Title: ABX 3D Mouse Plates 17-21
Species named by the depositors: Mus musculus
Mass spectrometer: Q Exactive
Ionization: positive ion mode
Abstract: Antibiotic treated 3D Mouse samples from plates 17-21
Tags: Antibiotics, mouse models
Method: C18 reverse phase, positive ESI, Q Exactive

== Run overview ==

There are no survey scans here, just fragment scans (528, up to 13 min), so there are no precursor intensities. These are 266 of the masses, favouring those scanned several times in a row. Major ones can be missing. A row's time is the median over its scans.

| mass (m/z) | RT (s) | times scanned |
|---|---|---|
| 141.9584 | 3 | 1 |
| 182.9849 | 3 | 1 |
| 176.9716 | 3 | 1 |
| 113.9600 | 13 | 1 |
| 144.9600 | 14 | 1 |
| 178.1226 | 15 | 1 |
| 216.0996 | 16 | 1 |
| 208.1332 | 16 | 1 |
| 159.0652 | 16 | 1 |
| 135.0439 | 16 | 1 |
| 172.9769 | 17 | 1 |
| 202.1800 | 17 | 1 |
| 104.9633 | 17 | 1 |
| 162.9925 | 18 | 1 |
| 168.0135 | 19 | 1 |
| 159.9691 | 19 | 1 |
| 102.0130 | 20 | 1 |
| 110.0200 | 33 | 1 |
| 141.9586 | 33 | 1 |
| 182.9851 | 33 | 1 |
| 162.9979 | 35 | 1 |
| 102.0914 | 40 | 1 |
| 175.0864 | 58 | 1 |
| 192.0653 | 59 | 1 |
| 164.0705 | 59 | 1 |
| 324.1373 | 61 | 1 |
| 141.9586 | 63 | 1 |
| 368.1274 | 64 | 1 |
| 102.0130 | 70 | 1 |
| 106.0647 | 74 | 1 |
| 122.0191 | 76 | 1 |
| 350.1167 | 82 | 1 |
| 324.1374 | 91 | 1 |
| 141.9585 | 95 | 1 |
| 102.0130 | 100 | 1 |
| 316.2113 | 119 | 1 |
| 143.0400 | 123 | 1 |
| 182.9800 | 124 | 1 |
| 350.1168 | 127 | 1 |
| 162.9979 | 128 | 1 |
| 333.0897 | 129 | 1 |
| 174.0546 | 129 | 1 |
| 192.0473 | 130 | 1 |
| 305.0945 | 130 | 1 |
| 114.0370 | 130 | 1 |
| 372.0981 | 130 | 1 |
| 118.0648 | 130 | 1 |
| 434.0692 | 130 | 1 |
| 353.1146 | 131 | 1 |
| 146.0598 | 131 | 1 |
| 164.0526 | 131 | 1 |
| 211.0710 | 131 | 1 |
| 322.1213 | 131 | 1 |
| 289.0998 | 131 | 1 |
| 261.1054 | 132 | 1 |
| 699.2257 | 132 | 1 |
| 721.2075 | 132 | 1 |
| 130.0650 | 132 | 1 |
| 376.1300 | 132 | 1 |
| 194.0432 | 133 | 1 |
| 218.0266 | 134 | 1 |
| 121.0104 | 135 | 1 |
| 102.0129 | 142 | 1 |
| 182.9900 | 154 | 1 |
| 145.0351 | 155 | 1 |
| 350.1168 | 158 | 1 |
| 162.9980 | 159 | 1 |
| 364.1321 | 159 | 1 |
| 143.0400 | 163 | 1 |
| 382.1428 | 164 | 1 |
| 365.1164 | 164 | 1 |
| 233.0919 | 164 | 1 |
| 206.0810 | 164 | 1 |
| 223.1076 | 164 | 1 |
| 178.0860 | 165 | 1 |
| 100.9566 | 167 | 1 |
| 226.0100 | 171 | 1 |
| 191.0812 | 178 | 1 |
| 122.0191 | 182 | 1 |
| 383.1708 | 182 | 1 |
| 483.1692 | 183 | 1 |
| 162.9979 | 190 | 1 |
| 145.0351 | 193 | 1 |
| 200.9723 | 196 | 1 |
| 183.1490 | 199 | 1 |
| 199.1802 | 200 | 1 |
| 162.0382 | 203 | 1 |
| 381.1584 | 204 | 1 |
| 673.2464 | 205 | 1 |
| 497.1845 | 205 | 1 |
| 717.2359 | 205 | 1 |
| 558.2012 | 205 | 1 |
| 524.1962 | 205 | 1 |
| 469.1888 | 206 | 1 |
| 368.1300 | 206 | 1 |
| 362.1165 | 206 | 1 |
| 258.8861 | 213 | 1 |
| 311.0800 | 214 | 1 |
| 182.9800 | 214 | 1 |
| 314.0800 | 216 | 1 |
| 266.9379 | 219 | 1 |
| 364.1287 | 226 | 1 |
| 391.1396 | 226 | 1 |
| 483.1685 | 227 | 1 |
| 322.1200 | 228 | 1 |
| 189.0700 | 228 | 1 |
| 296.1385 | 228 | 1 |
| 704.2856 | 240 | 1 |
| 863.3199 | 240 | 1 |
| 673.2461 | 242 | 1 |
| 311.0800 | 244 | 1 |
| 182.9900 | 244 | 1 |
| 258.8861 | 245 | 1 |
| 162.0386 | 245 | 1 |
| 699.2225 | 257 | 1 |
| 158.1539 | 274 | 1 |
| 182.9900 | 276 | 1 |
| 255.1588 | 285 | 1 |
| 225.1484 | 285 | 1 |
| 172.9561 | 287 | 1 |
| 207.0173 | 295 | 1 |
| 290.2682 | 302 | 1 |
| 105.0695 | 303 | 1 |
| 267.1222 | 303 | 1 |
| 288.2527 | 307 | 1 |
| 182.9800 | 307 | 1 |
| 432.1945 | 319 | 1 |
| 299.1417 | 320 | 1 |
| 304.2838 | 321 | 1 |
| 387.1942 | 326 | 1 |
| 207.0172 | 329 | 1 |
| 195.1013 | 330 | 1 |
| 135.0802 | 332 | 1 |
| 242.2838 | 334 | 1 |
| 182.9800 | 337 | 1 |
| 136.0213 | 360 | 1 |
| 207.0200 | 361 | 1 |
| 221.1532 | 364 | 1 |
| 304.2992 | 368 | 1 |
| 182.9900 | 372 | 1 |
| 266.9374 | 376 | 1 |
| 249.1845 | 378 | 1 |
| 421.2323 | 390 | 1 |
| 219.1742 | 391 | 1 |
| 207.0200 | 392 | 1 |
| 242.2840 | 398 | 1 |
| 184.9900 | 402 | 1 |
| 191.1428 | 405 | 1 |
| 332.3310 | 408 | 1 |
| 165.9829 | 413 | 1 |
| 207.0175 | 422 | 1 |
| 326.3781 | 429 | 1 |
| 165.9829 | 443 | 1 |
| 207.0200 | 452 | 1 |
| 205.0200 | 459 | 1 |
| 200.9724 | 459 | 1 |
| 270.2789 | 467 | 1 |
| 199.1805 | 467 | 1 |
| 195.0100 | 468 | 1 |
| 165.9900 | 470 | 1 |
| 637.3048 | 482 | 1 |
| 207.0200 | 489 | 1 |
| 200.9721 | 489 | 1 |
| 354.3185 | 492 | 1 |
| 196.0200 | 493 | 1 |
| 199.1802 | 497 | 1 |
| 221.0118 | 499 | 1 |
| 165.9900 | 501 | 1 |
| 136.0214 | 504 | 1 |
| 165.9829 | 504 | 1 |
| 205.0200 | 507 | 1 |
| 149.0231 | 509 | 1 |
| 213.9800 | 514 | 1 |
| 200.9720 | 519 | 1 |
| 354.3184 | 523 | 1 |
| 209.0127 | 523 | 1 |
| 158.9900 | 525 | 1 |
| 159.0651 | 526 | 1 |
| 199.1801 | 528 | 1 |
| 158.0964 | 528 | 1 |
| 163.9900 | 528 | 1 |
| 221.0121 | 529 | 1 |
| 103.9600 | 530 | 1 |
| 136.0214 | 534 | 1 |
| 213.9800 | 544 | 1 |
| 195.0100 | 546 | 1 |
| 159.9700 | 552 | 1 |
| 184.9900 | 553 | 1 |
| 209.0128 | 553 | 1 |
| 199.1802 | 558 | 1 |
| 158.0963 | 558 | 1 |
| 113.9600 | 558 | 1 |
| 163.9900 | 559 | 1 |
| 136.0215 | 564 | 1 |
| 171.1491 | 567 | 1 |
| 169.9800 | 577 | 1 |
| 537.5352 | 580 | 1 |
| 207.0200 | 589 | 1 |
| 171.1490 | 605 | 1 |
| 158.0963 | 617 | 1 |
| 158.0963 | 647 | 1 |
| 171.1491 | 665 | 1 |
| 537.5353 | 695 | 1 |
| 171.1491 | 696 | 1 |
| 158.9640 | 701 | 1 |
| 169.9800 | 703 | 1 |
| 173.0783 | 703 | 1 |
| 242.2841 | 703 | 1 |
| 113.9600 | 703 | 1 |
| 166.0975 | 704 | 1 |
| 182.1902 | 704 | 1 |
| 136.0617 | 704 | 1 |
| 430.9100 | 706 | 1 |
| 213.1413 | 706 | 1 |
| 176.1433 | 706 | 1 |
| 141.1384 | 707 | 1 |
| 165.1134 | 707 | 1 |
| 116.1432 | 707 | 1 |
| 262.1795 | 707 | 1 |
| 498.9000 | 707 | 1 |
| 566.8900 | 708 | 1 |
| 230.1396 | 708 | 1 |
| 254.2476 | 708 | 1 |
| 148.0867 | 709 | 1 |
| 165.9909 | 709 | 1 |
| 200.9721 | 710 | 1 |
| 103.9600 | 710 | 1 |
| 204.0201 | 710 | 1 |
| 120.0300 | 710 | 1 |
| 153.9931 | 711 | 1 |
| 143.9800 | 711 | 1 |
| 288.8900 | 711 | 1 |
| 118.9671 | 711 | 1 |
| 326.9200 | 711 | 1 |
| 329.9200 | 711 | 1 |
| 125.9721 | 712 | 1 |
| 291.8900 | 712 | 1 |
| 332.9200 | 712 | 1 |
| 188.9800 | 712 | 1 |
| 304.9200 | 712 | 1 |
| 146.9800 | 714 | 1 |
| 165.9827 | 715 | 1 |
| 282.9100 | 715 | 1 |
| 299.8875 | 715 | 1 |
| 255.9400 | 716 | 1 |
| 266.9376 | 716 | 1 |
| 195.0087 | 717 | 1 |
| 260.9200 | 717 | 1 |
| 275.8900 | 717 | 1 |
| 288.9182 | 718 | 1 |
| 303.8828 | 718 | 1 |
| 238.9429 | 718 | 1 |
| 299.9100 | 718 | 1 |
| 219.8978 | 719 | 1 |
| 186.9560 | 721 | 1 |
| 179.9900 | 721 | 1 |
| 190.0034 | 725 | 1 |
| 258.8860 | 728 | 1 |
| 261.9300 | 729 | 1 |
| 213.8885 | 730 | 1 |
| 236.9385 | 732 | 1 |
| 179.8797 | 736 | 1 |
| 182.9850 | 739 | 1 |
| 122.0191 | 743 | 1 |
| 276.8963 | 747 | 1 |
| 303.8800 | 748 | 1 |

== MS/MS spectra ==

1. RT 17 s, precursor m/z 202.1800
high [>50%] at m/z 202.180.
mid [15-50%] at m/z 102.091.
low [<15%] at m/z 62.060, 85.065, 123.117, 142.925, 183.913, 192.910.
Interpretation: Likely 4-Hydroxy-1-(2-hydroxyethyl)-2,2,6,6-tetramethylpiperidine, CC1(C)CC(O)CC(C)(C)N1CCO (C11H23NO2, [M+H]+). Estimated probability 0.78.
Assigned peaks:
- m/z 62.060 C2H8NO+ loss of C9H16O
- m/z 85.065 C5H9O+ loss of C6H15NO
- m/z 102.091 C5H12NO+ loss of C6H12O
- m/z 123.117 C9H15+
- m/z 202.180 C11H24NO2+ (precursor)
Possible structures for C11H23NO2 [M+H]+ (probability):
- 0.78 4-Hydroxy-1-(2-hydroxyethyl)-2,2,6,6-tetramethylpiperidine, CC1(C)CC(O)CC(C)(C)N1CCO
- 0.04 1-(2-hydroxyethyl)-2,2,5,6-tetramethylpiperidin-4-ol, CC1C(O)CC(C)(C)N(CCO)C1C
- 0.04 1-(2-hydroxyethyl)-2,2,5,5-tetramethylpiperidin-4-ol, CC1(C)CN(CCO)C(C)(C)CC1O
- 0.14 something else

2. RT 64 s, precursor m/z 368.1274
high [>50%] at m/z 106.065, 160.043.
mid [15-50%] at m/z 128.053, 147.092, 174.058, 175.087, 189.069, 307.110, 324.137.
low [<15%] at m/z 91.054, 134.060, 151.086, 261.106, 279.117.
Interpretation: [M+H]+ of C16H21N3O5S; a weak lead is CC1(C)SC(C(NC(=O)C(N)c2ccccc2)C(=O)O)NC1C(=O)O or something close to it. Estimated probability 0.51.
Assigned peaks:
- m/z 91.054 C7H7+
- m/z 106.065 C7H8N+
- m/z 128.053 C6H10NS+
- m/z 134.060 C8H8NO+
- m/z 147.092 C9H11N2+
- m/z 151.086 C8H11N2O+
- m/z 160.043 C6H10NO2S+
- m/z 174.058 C7H12NO2S+ loss of C9H10N2O3
- m/z 175.087 C10H11N2O+ loss of C6H11NO4S
- m/z 261.106 C14H17N2OS+ loss of C2H5NO4
- m/z 279.117 C14H19N2O2S+ loss of C2H3NO3
- m/z 307.110 C15H19N2O3S+ loss of CH3NO2
- m/z 324.137 C15H22N3O3S+ loss of CO2
Possible structures for C16H21N3O5S [M+H]+ (probability):
- 0.47 CC1(C)SC(C(NC(=O)C(N)c2ccccc2)C(=O)O)NC1C(=O)O
- 0.53 something else

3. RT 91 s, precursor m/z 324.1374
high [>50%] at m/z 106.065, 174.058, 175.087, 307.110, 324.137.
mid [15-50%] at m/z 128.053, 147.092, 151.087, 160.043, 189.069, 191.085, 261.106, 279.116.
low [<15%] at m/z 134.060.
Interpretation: [M+H]+ of C15H21N3O3S; a weak lead is CC1(C)SC(CNC(=O)C(N)c2ccccc2)NC1C(=O)O or something close to it. Estimated probability 0.52. Likely class: Carboxylic acids and derivatives.
Assigned peaks:
- m/z 106.065 C7H8N+
- m/z 128.053 C6H10NS+ loss of C9H12N2O3
- m/z 134.060 C8H8NO+ loss of C7H14N2O2S
- m/z 147.092 C9H11N2+ loss of C6H11NO3S
- m/z 151.087 C8H11N2O+ loss of C7H11NO2S
- m/z 160.043 C6H10NO2S+ loss of C9H12N2O
- m/z 174.058 C7H12NO2S+ loss of C8H10N2O
- m/z 175.087 C10H11N2O+ loss of C5H11NO2S
- m/z 189.069 C7H13N2O2S+ loss of C8H9NO
- m/z 191.085 C7H15N2O2S+ loss of C8H7NO
- m/z 261.106 C14H17N2OS+ loss of CH5NO2
- m/z 279.116 C14H19N2O2S+ loss of CH3NO
- m/z 307.110 C15H19N2O3S+ loss of NH3
- m/z 324.137 C15H22N3O3S+ (precursor)
Possible structures for C15H21N3O3S [M+H]+ (probability):
- 0.41 CC1(C)SC(CNC(=O)C(N)c2ccccc2)NC1C(=O)O
- 0.59 something else

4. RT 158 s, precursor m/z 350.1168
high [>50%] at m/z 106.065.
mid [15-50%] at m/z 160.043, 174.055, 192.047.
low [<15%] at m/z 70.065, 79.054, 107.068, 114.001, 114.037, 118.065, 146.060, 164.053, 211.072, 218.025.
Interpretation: Ampicillin, C16H19N3O4S, [M+H]+, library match (level 2). SMILES CC1(C)SC2C(NC(=O)C(N)c3ccccc3)C(=O)N2C1C(=O)O.
Assigned peaks:
- m/z 70.065 C4H8N+
- m/z 79.054 C6H7+ (piece *c1ccccc1)
- m/z 106.065 C7H8N+ (piece *C(N)c1ccccc1)
- m/z 114.001 C4H4NOS+
- m/z 114.037 C5H8NS+
- m/z 118.065 C8H8N+
- m/z 146.060 C9H8NO+
- m/z 160.043 C6H10NO2S+ loss of C10H10N2O2
- m/z 164.053 C9H10NS+ loss of C7H10N2O4
- m/z 174.055 C10H8NO2+ loss of C6H12N2O2S
- m/z 192.047 C10H10NOS+ loss of C6H10N2O3
- m/z 211.072 C9H11N2O4+ loss of C7H9NS

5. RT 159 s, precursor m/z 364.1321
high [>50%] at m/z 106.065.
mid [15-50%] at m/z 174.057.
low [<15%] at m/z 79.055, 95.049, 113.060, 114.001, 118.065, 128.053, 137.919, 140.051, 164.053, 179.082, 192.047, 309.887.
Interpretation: [M+H]+ of C17H21N3O4S; a weak lead is CC1(C)SC2C(NC(=O)C(N)c3ccccc3)C(=O)N2C1C(=O)CO or something close to it. Estimated probability 0.50.
Assigned peaks:
- m/z 106.065 C7H8N+
- m/z 114.001 C4H4NOS+
- m/z 128.053 C6H10NS+
- m/z 164.053 C9H10NS+
- m/z 192.047 C10H10NOS+ loss of C7H12N2O3

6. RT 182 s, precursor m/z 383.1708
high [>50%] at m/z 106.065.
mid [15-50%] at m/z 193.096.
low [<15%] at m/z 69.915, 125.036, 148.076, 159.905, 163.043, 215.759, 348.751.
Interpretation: C20H23N4O4+; most likely C20H22N4O4 as [M+H]+. No structure assigned. Estimated probability 0.80.
Assigned peaks:
- m/z 106.065 C7H8N+
- m/z 148.076 C9H10NO+
- m/z 193.096 C10H13N2O2+ loss of C10H10N2O2

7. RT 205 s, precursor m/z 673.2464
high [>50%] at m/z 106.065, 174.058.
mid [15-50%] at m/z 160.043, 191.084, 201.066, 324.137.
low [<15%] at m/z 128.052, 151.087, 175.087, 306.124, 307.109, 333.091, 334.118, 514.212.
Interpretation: [M+H]+ of C31H40N6O7S2; a weak lead is CC1(C)SC(CNC(=O)C(NC(=O)C(NC(=O)C(N)c2ccccc2)C2NC(C(=O)O)C(C)(C)S2)c2ccccc2)NC1C(=O)O or something close to it. Estimated probability 0.52.
Assigned peaks:
- m/z 106.065 C7H8N+
- m/z 128.052 C6H10NS+
- m/z 151.087 C8H11N2O+
- m/z 160.043 C6H10NO2S+
- m/z 174.058 C7H12NO2S+
- m/z 175.087 C10H11N2O+
- m/z 191.084 C7H15N2O2S+
- m/z 514.212 C25H32N5O5S+ loss of C6H9NO2S
Possible structures for C31H40N6O7S2 [M+H]+ (probability):
- 0.32 CC1(C)SC(CNC(=O)C(NC(=O)C(NC(=O)C(N)c2ccccc2)C2NC(C(=O)O)C(C)(C)S2)c2ccccc2)NC1C(=O)O
- 0.68 something else

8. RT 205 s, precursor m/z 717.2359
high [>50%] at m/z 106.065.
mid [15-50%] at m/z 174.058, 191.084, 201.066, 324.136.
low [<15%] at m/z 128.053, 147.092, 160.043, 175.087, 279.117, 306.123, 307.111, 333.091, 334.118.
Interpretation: [M+H]+ of C32H40N6O9S2; a weak lead is CC1(C)SC(CN(C(=O)O)C(=O)C(NC(=O)C(NC(=O)C(N)c2ccccc2)C2NC(C(=O)O)C(C)(C)S2)c2ccccc2)NC1C(=O)O or something close to it. Estimated probability 0.51. Likely class: Carboxylic acids and derivatives.
Assigned peaks:
- m/z 106.065 C7H8N+
- m/z 128.053 C6H10NS+
- m/z 147.092 C9H11N2+
- m/z 160.043 C6H10NO2S+
- m/z 174.058 C7H12NO2S+
- m/z 175.087 C10H11N2O+
- m/z 191.084 C7H15N2O2S+
Possible structures for C32H40N6O9S2 [M+H]+ (probability):
- 0.40 CC1(C)SC(CN(C(=O)O)C(=O)C(NC(=O)C(NC(=O)C(N)c2ccccc2)C2NC(C(=O)O)C(C)(C)S2)c2ccccc2)NC1C(=O)O
- 0.16 CC1(C)SC(C(NC(=O)C(NC(=O)C(NC(=O)C(N)c2ccccc2)C2NC(C(=O)O)C(C)(C)S2)c2ccccc2)C(=O)O)NC1C(=O)O
- 0.44 something else

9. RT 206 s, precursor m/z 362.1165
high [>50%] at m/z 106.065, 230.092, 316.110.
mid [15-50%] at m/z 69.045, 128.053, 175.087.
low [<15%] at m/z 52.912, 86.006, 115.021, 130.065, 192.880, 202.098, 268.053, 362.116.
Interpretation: [M+H]+ of C17H19N3O4S; a weak lead is Metampicillin, C=NC(C(O)=NC1C(=O)N2C1SC(C)(C)C2C(=O)O)c1ccccc1 or something close to it. Estimated probability 0.53.
Assigned peaks:
- m/z 69.045 C3H5N2+
- m/z 86.006 C3H4NS+
- m/z 106.065 C7H8N+
- m/z 115.021 C5H7OS+
- m/z 128.053 C6H10NS+
- m/z 130.065 C9H8N+
- m/z 175.087 C10H11N2O+ loss of C7H9NO3S
- m/z 202.098 C11H12N3O+ loss of C6H8O3S
- m/z 230.092 C12H12N3O2+ loss of C5H8O2S
- m/z 268.053 C14H10N3OS+
- m/z 362.116 C17H20N3O4S+ (precursor)
Possible structures for C17H19N3O4S [M+H]+ (probability):
- 0.46 Metampicillin, C=NC(C(O)=NC1C(=O)N2C1SC(C)(C)C2C(=O)O)c1ccccc1
- 0.28 CC1(C)SC2C(N3C(=O)NC(c4ccccc4)C3=O)CN2C1C(=O)O
- 0.26 something else

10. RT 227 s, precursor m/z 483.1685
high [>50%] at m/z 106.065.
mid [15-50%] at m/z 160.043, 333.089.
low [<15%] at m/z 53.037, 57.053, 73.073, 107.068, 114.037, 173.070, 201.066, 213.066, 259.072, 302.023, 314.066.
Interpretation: [M+H]+ of C24H26N4O5S; a weak lead is CC1(C)SC2C(NC(=O)C(NC(=O)C(N)c3ccccc3)c3ccccc3)C(=O)N2C1C(=O)O or something close to it. Estimated probability 0.53. Likely class: Peptidomimetics.
Assigned peaks:
- m/z 106.065 C7H8N+
- m/z 160.043 C6H10NO2S+
- m/z 259.072 C13H11N2O4+
- m/z 333.089 C16H17N2O4S+ loss of C8H10N2O

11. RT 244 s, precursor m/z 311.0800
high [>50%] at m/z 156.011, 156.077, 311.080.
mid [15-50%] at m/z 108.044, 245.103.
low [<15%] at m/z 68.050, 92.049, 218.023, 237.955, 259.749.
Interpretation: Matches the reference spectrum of Sulfadimethoxine. Formula C12H14N4O4S, ion [M+H]+, structure COc1cc(NS(=O)(=O)c2ccc(N)cc2)nc(OC)n1.
Assigned peaks:
- m/z 108.044 C6H6NO+
- m/z 156.011 C6H6NO2S+ (piece *S(=O)(=O)c1ccc(N)cc1)
- m/z 156.077 C6H10N3O2+ (piece *Nc1cc(OC)nc(OC)n1)
- m/z 218.023 C6H8N3O4S+ (piece *S(=O)(=O)Nc1cc(OC)nc(OC)n1)
- m/z 245.103 C12H13N4O2+ loss of H2O2S
- m/z 311.080 C12H15N4O4S+ (precursor)

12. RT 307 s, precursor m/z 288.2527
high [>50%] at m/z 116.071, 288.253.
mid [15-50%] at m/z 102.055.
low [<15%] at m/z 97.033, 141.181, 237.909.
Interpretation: [M+H]+ of C16H33NO3; a weak lead is 2-(dodecylamino)-3-hydroxybutanoic acid, CCCCCCCCCCCCNC(C(=O)O)C(C)O or something close to it. Estimated probability 0.57.
Assigned peaks:
- m/z 102.055 C4H8NO2+ loss of C12H26O
- m/z 116.071 C5H10NO2+ loss of C11H24O
- m/z 288.253 C16H34NO3+ (precursor)

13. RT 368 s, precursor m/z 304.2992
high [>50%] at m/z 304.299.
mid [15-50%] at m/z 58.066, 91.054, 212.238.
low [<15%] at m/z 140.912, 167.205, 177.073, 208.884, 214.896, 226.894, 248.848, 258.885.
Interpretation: [M]+ of C21H38N; a weak lead is Benzododecinium, CCCCCCCCCCCC[N+](C)(C)Cc1ccccc1 or something close to it. Estimated probability 0.59. Likely class: Benzene and substituted derivatives.
Assigned peaks:
- m/z 58.066 C3H8N+
- m/z 91.054 C7H7+
- m/z 212.238 C14H30N+ loss of C7H8
- m/z 304.299 C21H38N+ (precursor)

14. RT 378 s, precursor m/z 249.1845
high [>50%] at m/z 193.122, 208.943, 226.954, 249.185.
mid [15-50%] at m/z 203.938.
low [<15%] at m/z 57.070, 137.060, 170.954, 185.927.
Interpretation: Likely 3',5'-Bis(tert-butyl)-4'-hydroxyacetophenone, CC(=O)c1cc(C(C)(C)C)c(O)c(C(C)(C)C)c1 (C16H24O2, [M+H]+).

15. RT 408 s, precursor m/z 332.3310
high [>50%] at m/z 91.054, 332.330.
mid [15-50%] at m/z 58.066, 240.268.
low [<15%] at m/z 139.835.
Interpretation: [M]+ of C23H42N: Benzyl-dimethyl-tetradecylammonium, CCCCCCCCCCCCCC[N+](C)(C)Cc1ccccc1, or an isomer much like it. Estimated probability 0.96. Likely class: Benzene and substituted derivatives.
Assigned peaks:
- m/z 58.066 C3H8N+
- m/z 91.054 C7H7+
- m/z 240.268 C16H34N+ loss of C7H8
- m/z 332.330 C23H42N+ (precursor)

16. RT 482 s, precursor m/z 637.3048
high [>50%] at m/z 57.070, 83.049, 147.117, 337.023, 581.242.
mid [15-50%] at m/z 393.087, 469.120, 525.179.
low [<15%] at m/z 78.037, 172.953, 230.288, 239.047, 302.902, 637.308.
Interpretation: [M+H]+ of C33H50O8P2; best candidate, uncertain: CC(C)(C)c1ccc(OP2(=O)OCC3(CO2)COP(=O)(Oc2ccc(C(C)(C)C)cc2C(C)(C)C)OC3)c(C(C)(C)C)c1. Estimated probability 0.64.
Assigned peaks:
- m/z 57.070 C4H9+
- m/z 83.049 C5H7O+
- m/z 147.117 C11H15+
- m/z 239.047 C11H12O4P+
- m/z 337.023 C11H15O8P2+
- m/z 393.087 C15H23O8P2+
- m/z 525.179 C25H35O8P2+ loss of C8H16
- m/z 581.242 C29H43O8P2+ loss of C4H8
- m/z 637.308 C33H51O8P2+ (precursor)
Possible structures for C33H50O8P2 [M+H]+ (probability):
- 0.64 CC(C)(C)c1ccc(OP2(=O)OCC3(CO2)COP(=O)(Oc2ccc(C(C)(C)C)cc2C(C)(C)C)OC3)c(C(C)(C)C)c1
- 0.36 something else

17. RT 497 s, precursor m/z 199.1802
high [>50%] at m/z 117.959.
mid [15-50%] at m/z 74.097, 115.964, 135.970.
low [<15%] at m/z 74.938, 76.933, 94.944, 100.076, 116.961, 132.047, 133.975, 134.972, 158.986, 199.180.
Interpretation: C11H23N2O+; most likely C11H22N2O as [M+H]+. No structure assigned. Much of the strong signal is not assigned to this ion.

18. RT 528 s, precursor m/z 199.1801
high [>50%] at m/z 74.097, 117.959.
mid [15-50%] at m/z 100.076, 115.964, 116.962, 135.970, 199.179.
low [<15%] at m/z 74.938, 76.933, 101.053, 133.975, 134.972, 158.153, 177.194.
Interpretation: C11H23N2O+; most likely C11H22N2O as [M+H]+. No structure assigned. Much of the strong signal is not assigned to this ion.

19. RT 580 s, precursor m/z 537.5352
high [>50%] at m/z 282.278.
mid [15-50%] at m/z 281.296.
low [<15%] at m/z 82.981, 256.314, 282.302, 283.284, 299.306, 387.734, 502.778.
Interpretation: [M+H]+ of C34H68N2O2; a weak lead is N-[2-(hexadecanoylamino)ethyl]hexadecanamide, CCCCCCCCCCCCCCCC(=O)NCCNC(=O)CCCCCCCCCCCCCCC or something close to it. Estimated probability 0.50. Likely class: Fatty Acyls.
Assigned peaks:
- m/z 281.296 C18H37N2+
- m/z 282.278 C18H36NO+
- m/z 299.306 C18H39N2O+
Possible structures for C34H68N2O2 [M+H]+ (probability):
- 0.39 N-[2-(hexadecanoylamino)ethyl]hexadecanamide, CCCCCCCCCCCCCCCC(=O)NCCNC(=O)CCCCCCCCCCCCCCC
- 0.61 something else

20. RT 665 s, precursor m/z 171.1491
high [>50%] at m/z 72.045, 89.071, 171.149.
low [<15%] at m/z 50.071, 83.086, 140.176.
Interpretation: [M+H]+ of C9H18N2O; best candidate, uncertain: 3-Cyclohexyl-1,1-dimethylurea, CN(C)C(=O)NC1CCCCC1. Estimated probability 0.66.
Assigned peaks:
- m/z 72.045 C3H6NO+ loss of C6H13N
- m/z 83.086 C6H11+ loss of C3H8N2O
- m/z 89.071 C3H9N2O+ loss of C6H10
- m/z 171.149 C9H19N2O+ (precursor)
Possible structures for C9H18N2O [M+H]+ (probability):
- 0.66 3-Cyclohexyl-1,1-dimethylurea, CN(C)C(=O)NC1CCCCC1
- 0.34 something else

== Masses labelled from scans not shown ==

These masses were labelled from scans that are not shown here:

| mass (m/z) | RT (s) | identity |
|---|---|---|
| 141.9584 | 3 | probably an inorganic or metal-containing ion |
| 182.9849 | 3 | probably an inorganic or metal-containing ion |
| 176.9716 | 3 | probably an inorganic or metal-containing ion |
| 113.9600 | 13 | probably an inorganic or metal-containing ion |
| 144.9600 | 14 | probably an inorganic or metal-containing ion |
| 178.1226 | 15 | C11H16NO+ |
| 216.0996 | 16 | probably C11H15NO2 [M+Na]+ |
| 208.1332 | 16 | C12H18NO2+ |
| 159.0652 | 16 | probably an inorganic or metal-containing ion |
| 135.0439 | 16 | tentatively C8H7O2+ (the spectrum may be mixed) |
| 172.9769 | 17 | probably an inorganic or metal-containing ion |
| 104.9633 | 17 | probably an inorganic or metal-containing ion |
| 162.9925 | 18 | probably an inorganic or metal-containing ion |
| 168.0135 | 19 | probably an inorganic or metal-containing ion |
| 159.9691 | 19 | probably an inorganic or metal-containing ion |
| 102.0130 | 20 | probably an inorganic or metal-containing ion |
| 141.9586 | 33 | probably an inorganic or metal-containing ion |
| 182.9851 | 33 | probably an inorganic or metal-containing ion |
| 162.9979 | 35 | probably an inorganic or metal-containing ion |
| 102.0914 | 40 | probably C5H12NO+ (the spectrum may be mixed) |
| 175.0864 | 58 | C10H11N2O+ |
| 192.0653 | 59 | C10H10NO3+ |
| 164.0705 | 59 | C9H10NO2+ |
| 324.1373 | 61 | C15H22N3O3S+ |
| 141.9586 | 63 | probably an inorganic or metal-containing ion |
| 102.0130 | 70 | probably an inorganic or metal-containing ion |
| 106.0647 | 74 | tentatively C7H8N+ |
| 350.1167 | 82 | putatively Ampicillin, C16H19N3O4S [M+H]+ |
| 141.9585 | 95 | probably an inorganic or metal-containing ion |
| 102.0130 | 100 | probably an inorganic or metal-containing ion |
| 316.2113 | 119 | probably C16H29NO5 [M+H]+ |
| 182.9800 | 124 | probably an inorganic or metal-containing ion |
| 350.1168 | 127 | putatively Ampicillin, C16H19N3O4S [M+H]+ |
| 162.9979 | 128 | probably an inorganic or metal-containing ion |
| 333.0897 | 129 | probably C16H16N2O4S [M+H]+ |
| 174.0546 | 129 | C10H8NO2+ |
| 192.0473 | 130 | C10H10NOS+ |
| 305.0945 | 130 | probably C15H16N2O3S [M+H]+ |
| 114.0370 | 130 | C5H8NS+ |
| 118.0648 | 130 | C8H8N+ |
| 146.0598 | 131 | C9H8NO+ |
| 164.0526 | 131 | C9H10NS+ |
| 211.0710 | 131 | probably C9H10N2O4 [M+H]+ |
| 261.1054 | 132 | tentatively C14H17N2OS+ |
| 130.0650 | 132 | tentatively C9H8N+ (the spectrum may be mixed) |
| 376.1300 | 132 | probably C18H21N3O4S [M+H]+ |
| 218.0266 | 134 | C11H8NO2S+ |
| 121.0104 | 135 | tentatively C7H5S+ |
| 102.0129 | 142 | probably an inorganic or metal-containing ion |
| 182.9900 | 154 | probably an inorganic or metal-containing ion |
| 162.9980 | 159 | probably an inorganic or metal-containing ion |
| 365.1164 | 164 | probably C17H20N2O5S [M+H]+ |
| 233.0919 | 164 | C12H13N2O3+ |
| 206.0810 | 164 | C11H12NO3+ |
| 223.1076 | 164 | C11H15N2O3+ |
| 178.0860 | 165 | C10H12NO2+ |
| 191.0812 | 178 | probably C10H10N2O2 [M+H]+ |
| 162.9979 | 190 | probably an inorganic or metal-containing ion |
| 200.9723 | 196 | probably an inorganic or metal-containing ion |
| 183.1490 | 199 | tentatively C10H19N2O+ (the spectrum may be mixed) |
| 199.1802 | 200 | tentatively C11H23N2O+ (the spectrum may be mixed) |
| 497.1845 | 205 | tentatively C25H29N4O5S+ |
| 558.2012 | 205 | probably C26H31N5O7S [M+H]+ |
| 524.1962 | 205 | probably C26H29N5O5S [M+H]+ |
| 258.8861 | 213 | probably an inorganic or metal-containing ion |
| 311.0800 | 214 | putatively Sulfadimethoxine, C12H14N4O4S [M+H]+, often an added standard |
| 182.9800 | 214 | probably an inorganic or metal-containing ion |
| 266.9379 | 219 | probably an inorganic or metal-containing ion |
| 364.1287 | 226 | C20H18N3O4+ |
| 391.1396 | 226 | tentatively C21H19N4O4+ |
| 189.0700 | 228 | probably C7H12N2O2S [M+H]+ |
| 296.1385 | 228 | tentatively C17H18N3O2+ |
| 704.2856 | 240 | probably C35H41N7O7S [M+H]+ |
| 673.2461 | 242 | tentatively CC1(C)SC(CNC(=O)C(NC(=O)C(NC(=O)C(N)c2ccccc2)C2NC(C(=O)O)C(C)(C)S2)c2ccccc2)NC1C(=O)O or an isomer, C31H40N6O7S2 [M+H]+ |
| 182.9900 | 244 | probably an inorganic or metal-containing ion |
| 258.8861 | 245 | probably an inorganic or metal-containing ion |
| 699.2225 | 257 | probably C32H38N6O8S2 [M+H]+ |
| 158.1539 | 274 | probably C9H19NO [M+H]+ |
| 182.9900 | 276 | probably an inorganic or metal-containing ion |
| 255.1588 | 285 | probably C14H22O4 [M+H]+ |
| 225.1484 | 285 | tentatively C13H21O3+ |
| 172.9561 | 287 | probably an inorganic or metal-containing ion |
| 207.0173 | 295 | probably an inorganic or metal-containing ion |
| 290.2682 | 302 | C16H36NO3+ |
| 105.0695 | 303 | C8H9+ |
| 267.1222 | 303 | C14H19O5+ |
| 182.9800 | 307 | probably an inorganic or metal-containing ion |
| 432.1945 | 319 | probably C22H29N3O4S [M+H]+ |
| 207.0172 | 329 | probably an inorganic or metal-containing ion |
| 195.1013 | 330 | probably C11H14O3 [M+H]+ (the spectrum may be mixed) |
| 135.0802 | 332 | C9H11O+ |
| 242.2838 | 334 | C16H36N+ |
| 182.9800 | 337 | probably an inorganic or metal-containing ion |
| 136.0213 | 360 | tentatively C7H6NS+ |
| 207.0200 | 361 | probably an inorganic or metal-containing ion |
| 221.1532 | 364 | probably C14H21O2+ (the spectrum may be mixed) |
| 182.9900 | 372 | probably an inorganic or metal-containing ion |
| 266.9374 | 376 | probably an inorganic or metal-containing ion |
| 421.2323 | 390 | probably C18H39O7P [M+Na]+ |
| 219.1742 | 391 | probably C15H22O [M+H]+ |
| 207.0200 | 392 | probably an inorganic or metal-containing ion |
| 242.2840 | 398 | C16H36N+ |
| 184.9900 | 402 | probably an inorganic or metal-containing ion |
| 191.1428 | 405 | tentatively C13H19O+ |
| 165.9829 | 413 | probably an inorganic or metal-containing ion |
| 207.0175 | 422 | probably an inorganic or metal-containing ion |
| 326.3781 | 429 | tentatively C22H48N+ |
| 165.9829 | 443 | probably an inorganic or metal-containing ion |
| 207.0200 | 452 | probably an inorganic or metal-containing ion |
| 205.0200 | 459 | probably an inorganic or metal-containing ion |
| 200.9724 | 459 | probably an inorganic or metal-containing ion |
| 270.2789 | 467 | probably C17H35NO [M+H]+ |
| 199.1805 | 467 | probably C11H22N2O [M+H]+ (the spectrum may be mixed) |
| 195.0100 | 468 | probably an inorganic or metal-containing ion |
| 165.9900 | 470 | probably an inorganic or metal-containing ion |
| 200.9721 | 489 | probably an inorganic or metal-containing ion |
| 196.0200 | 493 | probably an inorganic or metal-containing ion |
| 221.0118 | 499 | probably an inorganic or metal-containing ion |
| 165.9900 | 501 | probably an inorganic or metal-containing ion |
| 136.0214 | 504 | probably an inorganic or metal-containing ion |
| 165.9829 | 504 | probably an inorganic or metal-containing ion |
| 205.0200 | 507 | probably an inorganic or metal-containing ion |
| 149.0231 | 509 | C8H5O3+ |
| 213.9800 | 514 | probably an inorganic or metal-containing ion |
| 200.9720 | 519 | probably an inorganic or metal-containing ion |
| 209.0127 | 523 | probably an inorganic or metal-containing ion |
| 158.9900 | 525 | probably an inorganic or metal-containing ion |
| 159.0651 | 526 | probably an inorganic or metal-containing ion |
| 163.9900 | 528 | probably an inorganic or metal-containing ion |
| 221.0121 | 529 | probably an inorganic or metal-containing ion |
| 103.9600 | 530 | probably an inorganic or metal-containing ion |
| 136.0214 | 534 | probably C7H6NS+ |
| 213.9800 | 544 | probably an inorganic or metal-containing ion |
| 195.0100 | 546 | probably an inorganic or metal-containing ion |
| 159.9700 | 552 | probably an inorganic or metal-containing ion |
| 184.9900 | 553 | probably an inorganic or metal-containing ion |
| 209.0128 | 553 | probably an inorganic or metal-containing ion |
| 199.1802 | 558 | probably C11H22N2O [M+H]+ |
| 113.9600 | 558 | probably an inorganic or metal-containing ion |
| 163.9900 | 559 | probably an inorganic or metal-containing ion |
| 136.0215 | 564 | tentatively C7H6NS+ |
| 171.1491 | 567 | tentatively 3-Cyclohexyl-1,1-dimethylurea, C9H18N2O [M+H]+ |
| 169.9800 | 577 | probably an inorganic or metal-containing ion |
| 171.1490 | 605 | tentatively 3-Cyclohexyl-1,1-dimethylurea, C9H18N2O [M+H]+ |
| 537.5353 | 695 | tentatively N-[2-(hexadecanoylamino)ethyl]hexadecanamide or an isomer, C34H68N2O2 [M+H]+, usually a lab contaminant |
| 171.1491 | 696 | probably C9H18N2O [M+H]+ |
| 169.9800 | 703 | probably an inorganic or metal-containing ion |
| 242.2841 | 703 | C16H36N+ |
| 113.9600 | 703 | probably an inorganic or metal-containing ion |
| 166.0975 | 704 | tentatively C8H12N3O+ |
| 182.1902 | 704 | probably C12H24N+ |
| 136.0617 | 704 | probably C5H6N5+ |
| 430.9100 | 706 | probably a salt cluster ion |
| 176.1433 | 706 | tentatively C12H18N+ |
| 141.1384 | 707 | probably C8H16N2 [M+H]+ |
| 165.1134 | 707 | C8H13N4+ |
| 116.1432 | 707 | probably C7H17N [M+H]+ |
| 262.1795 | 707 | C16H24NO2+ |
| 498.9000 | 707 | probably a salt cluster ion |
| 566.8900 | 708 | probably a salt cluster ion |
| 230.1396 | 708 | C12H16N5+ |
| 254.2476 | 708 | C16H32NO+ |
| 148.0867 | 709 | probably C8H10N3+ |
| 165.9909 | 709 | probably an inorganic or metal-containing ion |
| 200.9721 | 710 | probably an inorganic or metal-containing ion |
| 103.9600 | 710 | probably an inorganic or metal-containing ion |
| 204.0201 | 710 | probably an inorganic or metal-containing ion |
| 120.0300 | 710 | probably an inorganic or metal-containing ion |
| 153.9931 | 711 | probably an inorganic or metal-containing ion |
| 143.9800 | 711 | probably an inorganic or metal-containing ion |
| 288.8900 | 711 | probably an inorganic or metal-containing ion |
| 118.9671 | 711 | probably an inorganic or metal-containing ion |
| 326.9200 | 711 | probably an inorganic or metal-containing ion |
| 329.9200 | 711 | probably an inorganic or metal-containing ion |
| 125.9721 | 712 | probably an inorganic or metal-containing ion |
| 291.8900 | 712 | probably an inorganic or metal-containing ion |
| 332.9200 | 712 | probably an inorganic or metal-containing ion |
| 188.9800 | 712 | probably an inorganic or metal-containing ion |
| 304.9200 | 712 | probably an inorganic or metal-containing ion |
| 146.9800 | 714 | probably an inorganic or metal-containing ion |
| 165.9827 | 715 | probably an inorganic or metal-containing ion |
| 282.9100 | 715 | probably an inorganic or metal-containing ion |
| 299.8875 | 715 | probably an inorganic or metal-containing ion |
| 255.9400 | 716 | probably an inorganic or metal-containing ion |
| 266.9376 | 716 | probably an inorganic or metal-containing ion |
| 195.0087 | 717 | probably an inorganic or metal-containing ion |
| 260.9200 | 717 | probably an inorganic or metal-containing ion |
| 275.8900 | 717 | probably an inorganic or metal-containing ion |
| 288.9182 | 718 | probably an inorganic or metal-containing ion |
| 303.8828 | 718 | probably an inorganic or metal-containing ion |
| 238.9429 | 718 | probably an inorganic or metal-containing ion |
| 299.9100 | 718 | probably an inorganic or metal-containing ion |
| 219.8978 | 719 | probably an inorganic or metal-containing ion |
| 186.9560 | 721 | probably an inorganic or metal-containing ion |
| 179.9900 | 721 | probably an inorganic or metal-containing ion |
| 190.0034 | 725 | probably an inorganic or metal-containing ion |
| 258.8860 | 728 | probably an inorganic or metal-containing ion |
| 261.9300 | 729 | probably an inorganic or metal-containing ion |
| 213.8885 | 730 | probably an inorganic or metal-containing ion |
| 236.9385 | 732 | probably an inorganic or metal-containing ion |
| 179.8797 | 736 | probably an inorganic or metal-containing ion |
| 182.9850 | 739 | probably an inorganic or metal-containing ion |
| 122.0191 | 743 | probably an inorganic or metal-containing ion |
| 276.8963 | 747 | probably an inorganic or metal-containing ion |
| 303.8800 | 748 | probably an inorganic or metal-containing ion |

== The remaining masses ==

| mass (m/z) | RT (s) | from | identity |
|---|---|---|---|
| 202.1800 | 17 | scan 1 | likely 4-Hydroxy-1-(2-hydroxyethyl)-2,2,6,6-tetramethylpiperidine, C11H23NO2 [M+H]+, usually a lab contaminant |
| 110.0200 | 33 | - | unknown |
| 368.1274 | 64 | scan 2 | tentatively CC1(C)SC(C(NC(=O)C(N)c2ccccc2)C(=O)O)NC1C(=O)O or an isomer, C16H21N3O5S [M+H]+ |
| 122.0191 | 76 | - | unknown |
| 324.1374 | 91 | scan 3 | tentatively CC1(C)SC(CNC(=O)C(N)c2ccccc2)NC1C(=O)O or an isomer, C15H21N3O3S [M+H]+ |
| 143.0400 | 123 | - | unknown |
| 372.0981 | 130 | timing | probably [M+Na]+ of the molecule that gives 350.1168 (putatively Ampicillin) |
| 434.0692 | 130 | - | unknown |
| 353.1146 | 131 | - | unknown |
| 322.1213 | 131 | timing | probably [M+NH4]+ of the molecule that gives 305.0945 (C15H16N2O3S) |
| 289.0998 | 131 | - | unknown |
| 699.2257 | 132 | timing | probably [2M+H]+ of the molecule that gives 350.1168 (putatively Ampicillin) |
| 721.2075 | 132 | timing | probably [2M+Na]+ of the molecule that gives 350.1168 (putatively Ampicillin) |
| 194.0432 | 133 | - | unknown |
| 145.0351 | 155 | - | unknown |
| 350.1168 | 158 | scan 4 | putatively Ampicillin, C16H19N3O4S [M+H]+ |
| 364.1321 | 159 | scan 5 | tentatively CC1(C)SC2C(NC(=O)C(N)c3ccccc3)C(=O)N2C1C(=O)CO or an isomer, C17H21N3O4S [M+H]+ |
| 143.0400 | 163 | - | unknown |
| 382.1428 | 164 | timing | probably [M+NH4]+ of the molecule that gives 365.1164 (C17H20N2O5S) |
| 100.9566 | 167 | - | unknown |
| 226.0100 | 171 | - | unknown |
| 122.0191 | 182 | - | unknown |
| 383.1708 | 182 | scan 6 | probably C20H22N4O4 [M+H]+ |
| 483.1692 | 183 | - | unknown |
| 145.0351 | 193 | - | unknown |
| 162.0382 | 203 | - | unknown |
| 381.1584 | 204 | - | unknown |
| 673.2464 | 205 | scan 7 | tentatively CC1(C)SC(CNC(=O)C(NC(=O)C(NC(=O)C(N)c2ccccc2)C2NC(C(=O)O)C(C)(C)S2)c2ccccc2)NC1C(=O)O or an isomer, C31H40N6O7S2 [M+H]+ |
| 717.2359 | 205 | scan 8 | tentatively CC1(C)SC(CN(C(=O)O)C(=O)C(NC(=O)C(NC(=O)C(N)c2ccccc2)C2NC(C(=O)O)C(C)(C)S2)c2ccccc2)NC1C(=O)O or an isomer, C32H40N6O9S2 [M+H]+ |
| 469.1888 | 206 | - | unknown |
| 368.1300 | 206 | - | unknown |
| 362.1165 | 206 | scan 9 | tentatively Metampicillin or an isomer, C17H19N3O4S [M+H]+ |
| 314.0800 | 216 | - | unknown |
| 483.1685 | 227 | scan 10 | tentatively CC1(C)SC2C(NC(=O)C(NC(=O)C(N)c3ccccc3)c3ccccc3)C(=O)N2C1C(=O)O or an isomer, C24H26N4O5S [M+H]+ |
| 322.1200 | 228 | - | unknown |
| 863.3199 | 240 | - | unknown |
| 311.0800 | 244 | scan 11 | putatively Sulfadimethoxine, C12H14N4O4S [M+H]+, often an added standard |
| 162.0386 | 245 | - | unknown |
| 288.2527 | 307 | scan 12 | tentatively 2-(dodecylamino)-3-hydroxybutanoic acid or an isomer, C16H33NO3 [M+H]+ |
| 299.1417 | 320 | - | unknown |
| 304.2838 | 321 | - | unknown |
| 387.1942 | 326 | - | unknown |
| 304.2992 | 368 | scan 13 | tentatively Benzododecinium or an isomer, C21H38N [M]+, usually a lab contaminant |
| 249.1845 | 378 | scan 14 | likely 3',5'-Bis(tert-butyl)-4'-hydroxyacetophenone, C16H24O2 [M+H]+, usually a lab contaminant |
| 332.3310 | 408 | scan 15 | Benzyl-dimethyl-tetradecylammonium or an isomer, C23H42N [M]+, usually a lab contaminant |
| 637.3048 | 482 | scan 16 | tentatively CC(C)(C)c1ccc(OP2(=O)OCC3(CO2)COP(=O)(Oc2ccc(C(C)(C)C)cc2C(C)(C)C)OC3)c(C(C)(C)C)c1, C33H50O8P2 [M+H]+, usually a lab contaminant |
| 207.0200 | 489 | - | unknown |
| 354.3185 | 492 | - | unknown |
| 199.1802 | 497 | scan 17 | probably C11H22N2O [M+H]+ (the spectrum may be mixed) |
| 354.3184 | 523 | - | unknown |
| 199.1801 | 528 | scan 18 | probably C11H22N2O [M+H]+ (the spectrum may be mixed) |
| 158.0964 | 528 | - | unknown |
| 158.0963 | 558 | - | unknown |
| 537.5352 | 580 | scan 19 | tentatively N-[2-(hexadecanoylamino)ethyl]hexadecanamide or an isomer, C34H68N2O2 [M+H]+, usually a lab contaminant |
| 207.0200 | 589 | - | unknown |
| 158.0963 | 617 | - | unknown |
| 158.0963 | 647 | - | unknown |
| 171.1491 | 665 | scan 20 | tentatively 3-Cyclohexyl-1,1-dimethylurea, C9H18N2O [M+H]+ |
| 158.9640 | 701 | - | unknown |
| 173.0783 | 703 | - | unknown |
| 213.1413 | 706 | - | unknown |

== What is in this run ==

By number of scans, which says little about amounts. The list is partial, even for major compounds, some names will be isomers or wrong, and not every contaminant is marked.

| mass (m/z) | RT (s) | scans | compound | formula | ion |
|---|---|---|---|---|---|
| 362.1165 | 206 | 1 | tentatively Metampicillin or an isomer | C17H19N3O4S | [M+H]+ |
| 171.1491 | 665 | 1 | tentatively 3-Cyclohexyl-1,1-dimethylurea | C9H18N2O | [M+H]+ |
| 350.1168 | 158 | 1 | putatively Ampicillin | C16H19N3O4S | [M+H]+ |
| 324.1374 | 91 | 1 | tentatively CC1(C)SC(CNC(=O)C(N)c2ccccc2)NC1C(=O)O or an isomer | C15H21N3O3S | [M+H]+ |
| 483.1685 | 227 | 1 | tentatively CC1(C)SC2C(NC(=O)C(NC(=O)C(N)c3ccccc3)c3ccccc3)C(=O)N2C1C(=O)O or an isomer | C24H26N4O5S | [M+H]+ |
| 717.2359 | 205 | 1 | tentatively CC1(C)SC(CN(C(=O)O)C(=O)C(NC(=O)C(NC(=O)C(N)c2ccccc2)C2NC(C(=O)O)C(C)(C)S2)c2ccccc2)NC1C(=O)O or an isomer | C32H40N6O9S2 | [M+H]+ |
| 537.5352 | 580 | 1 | tentatively N-[2-(hexadecanoylamino)ethyl]hexadecanamide or an isomer, usually a lab contaminant | C34H68N2O2 | [M+H]+ |
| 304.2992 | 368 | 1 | tentatively Benzododecinium or an isomer, usually a lab contaminant | C21H38N | [M]+ |
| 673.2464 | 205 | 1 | tentatively CC1(C)SC(CNC(=O)C(NC(=O)C(NC(=O)C(N)c2ccccc2)C2NC(C(=O)O)C(C)(C)S2)c2ccccc2)NC1C(=O)O or an isomer | C31H40N6O7S2 | [M+H]+ |
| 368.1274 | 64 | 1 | tentatively CC1(C)SC(C(NC(=O)C(N)c2ccccc2)C(=O)O)NC1C(=O)O or an isomer | C16H21N3O5S | [M+H]+ |
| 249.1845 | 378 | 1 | likely 3',5'-Bis(tert-butyl)-4'-hydroxyacetophenone, usually a lab contaminant | C16H24O2 | [M+H]+ |
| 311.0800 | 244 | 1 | putatively Sulfadimethoxine, often an added standard | C12H14N4O4S | [M+H]+ |
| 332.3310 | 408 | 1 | Benzyl-dimethyl-tetradecylammonium or an isomer, usually a lab contaminant | C23H42N | [M]+ |
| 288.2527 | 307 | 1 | tentatively 2-(dodecylamino)-3-hydroxybutanoic acid or an isomer | C16H33NO3 | [M+H]+ |
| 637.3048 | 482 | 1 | tentatively CC(C)(C)c1ccc(OP2(=O)OCC3(CO2)COP(=O)(Oc2ccc(C(C)(C)C)cc2C(C)(C)C)OC3)c(C(C)(C)C)c1, usually a lab contaminant | C33H50O8P2 | [M+H]+ |
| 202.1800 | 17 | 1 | likely 4-Hydroxy-1-(2-hydroxyethyl)-2,2,6,6-tetramethylpiperidine, usually a lab contaminant | C11H23NO2 | [M+H]+ |
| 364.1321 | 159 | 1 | tentatively CC1(C)SC2C(NC(=O)C(N)c3ccccc3)C(=O)N2C1C(=O)CO or an isomer | C17H21N3O4S | [M+H]+ |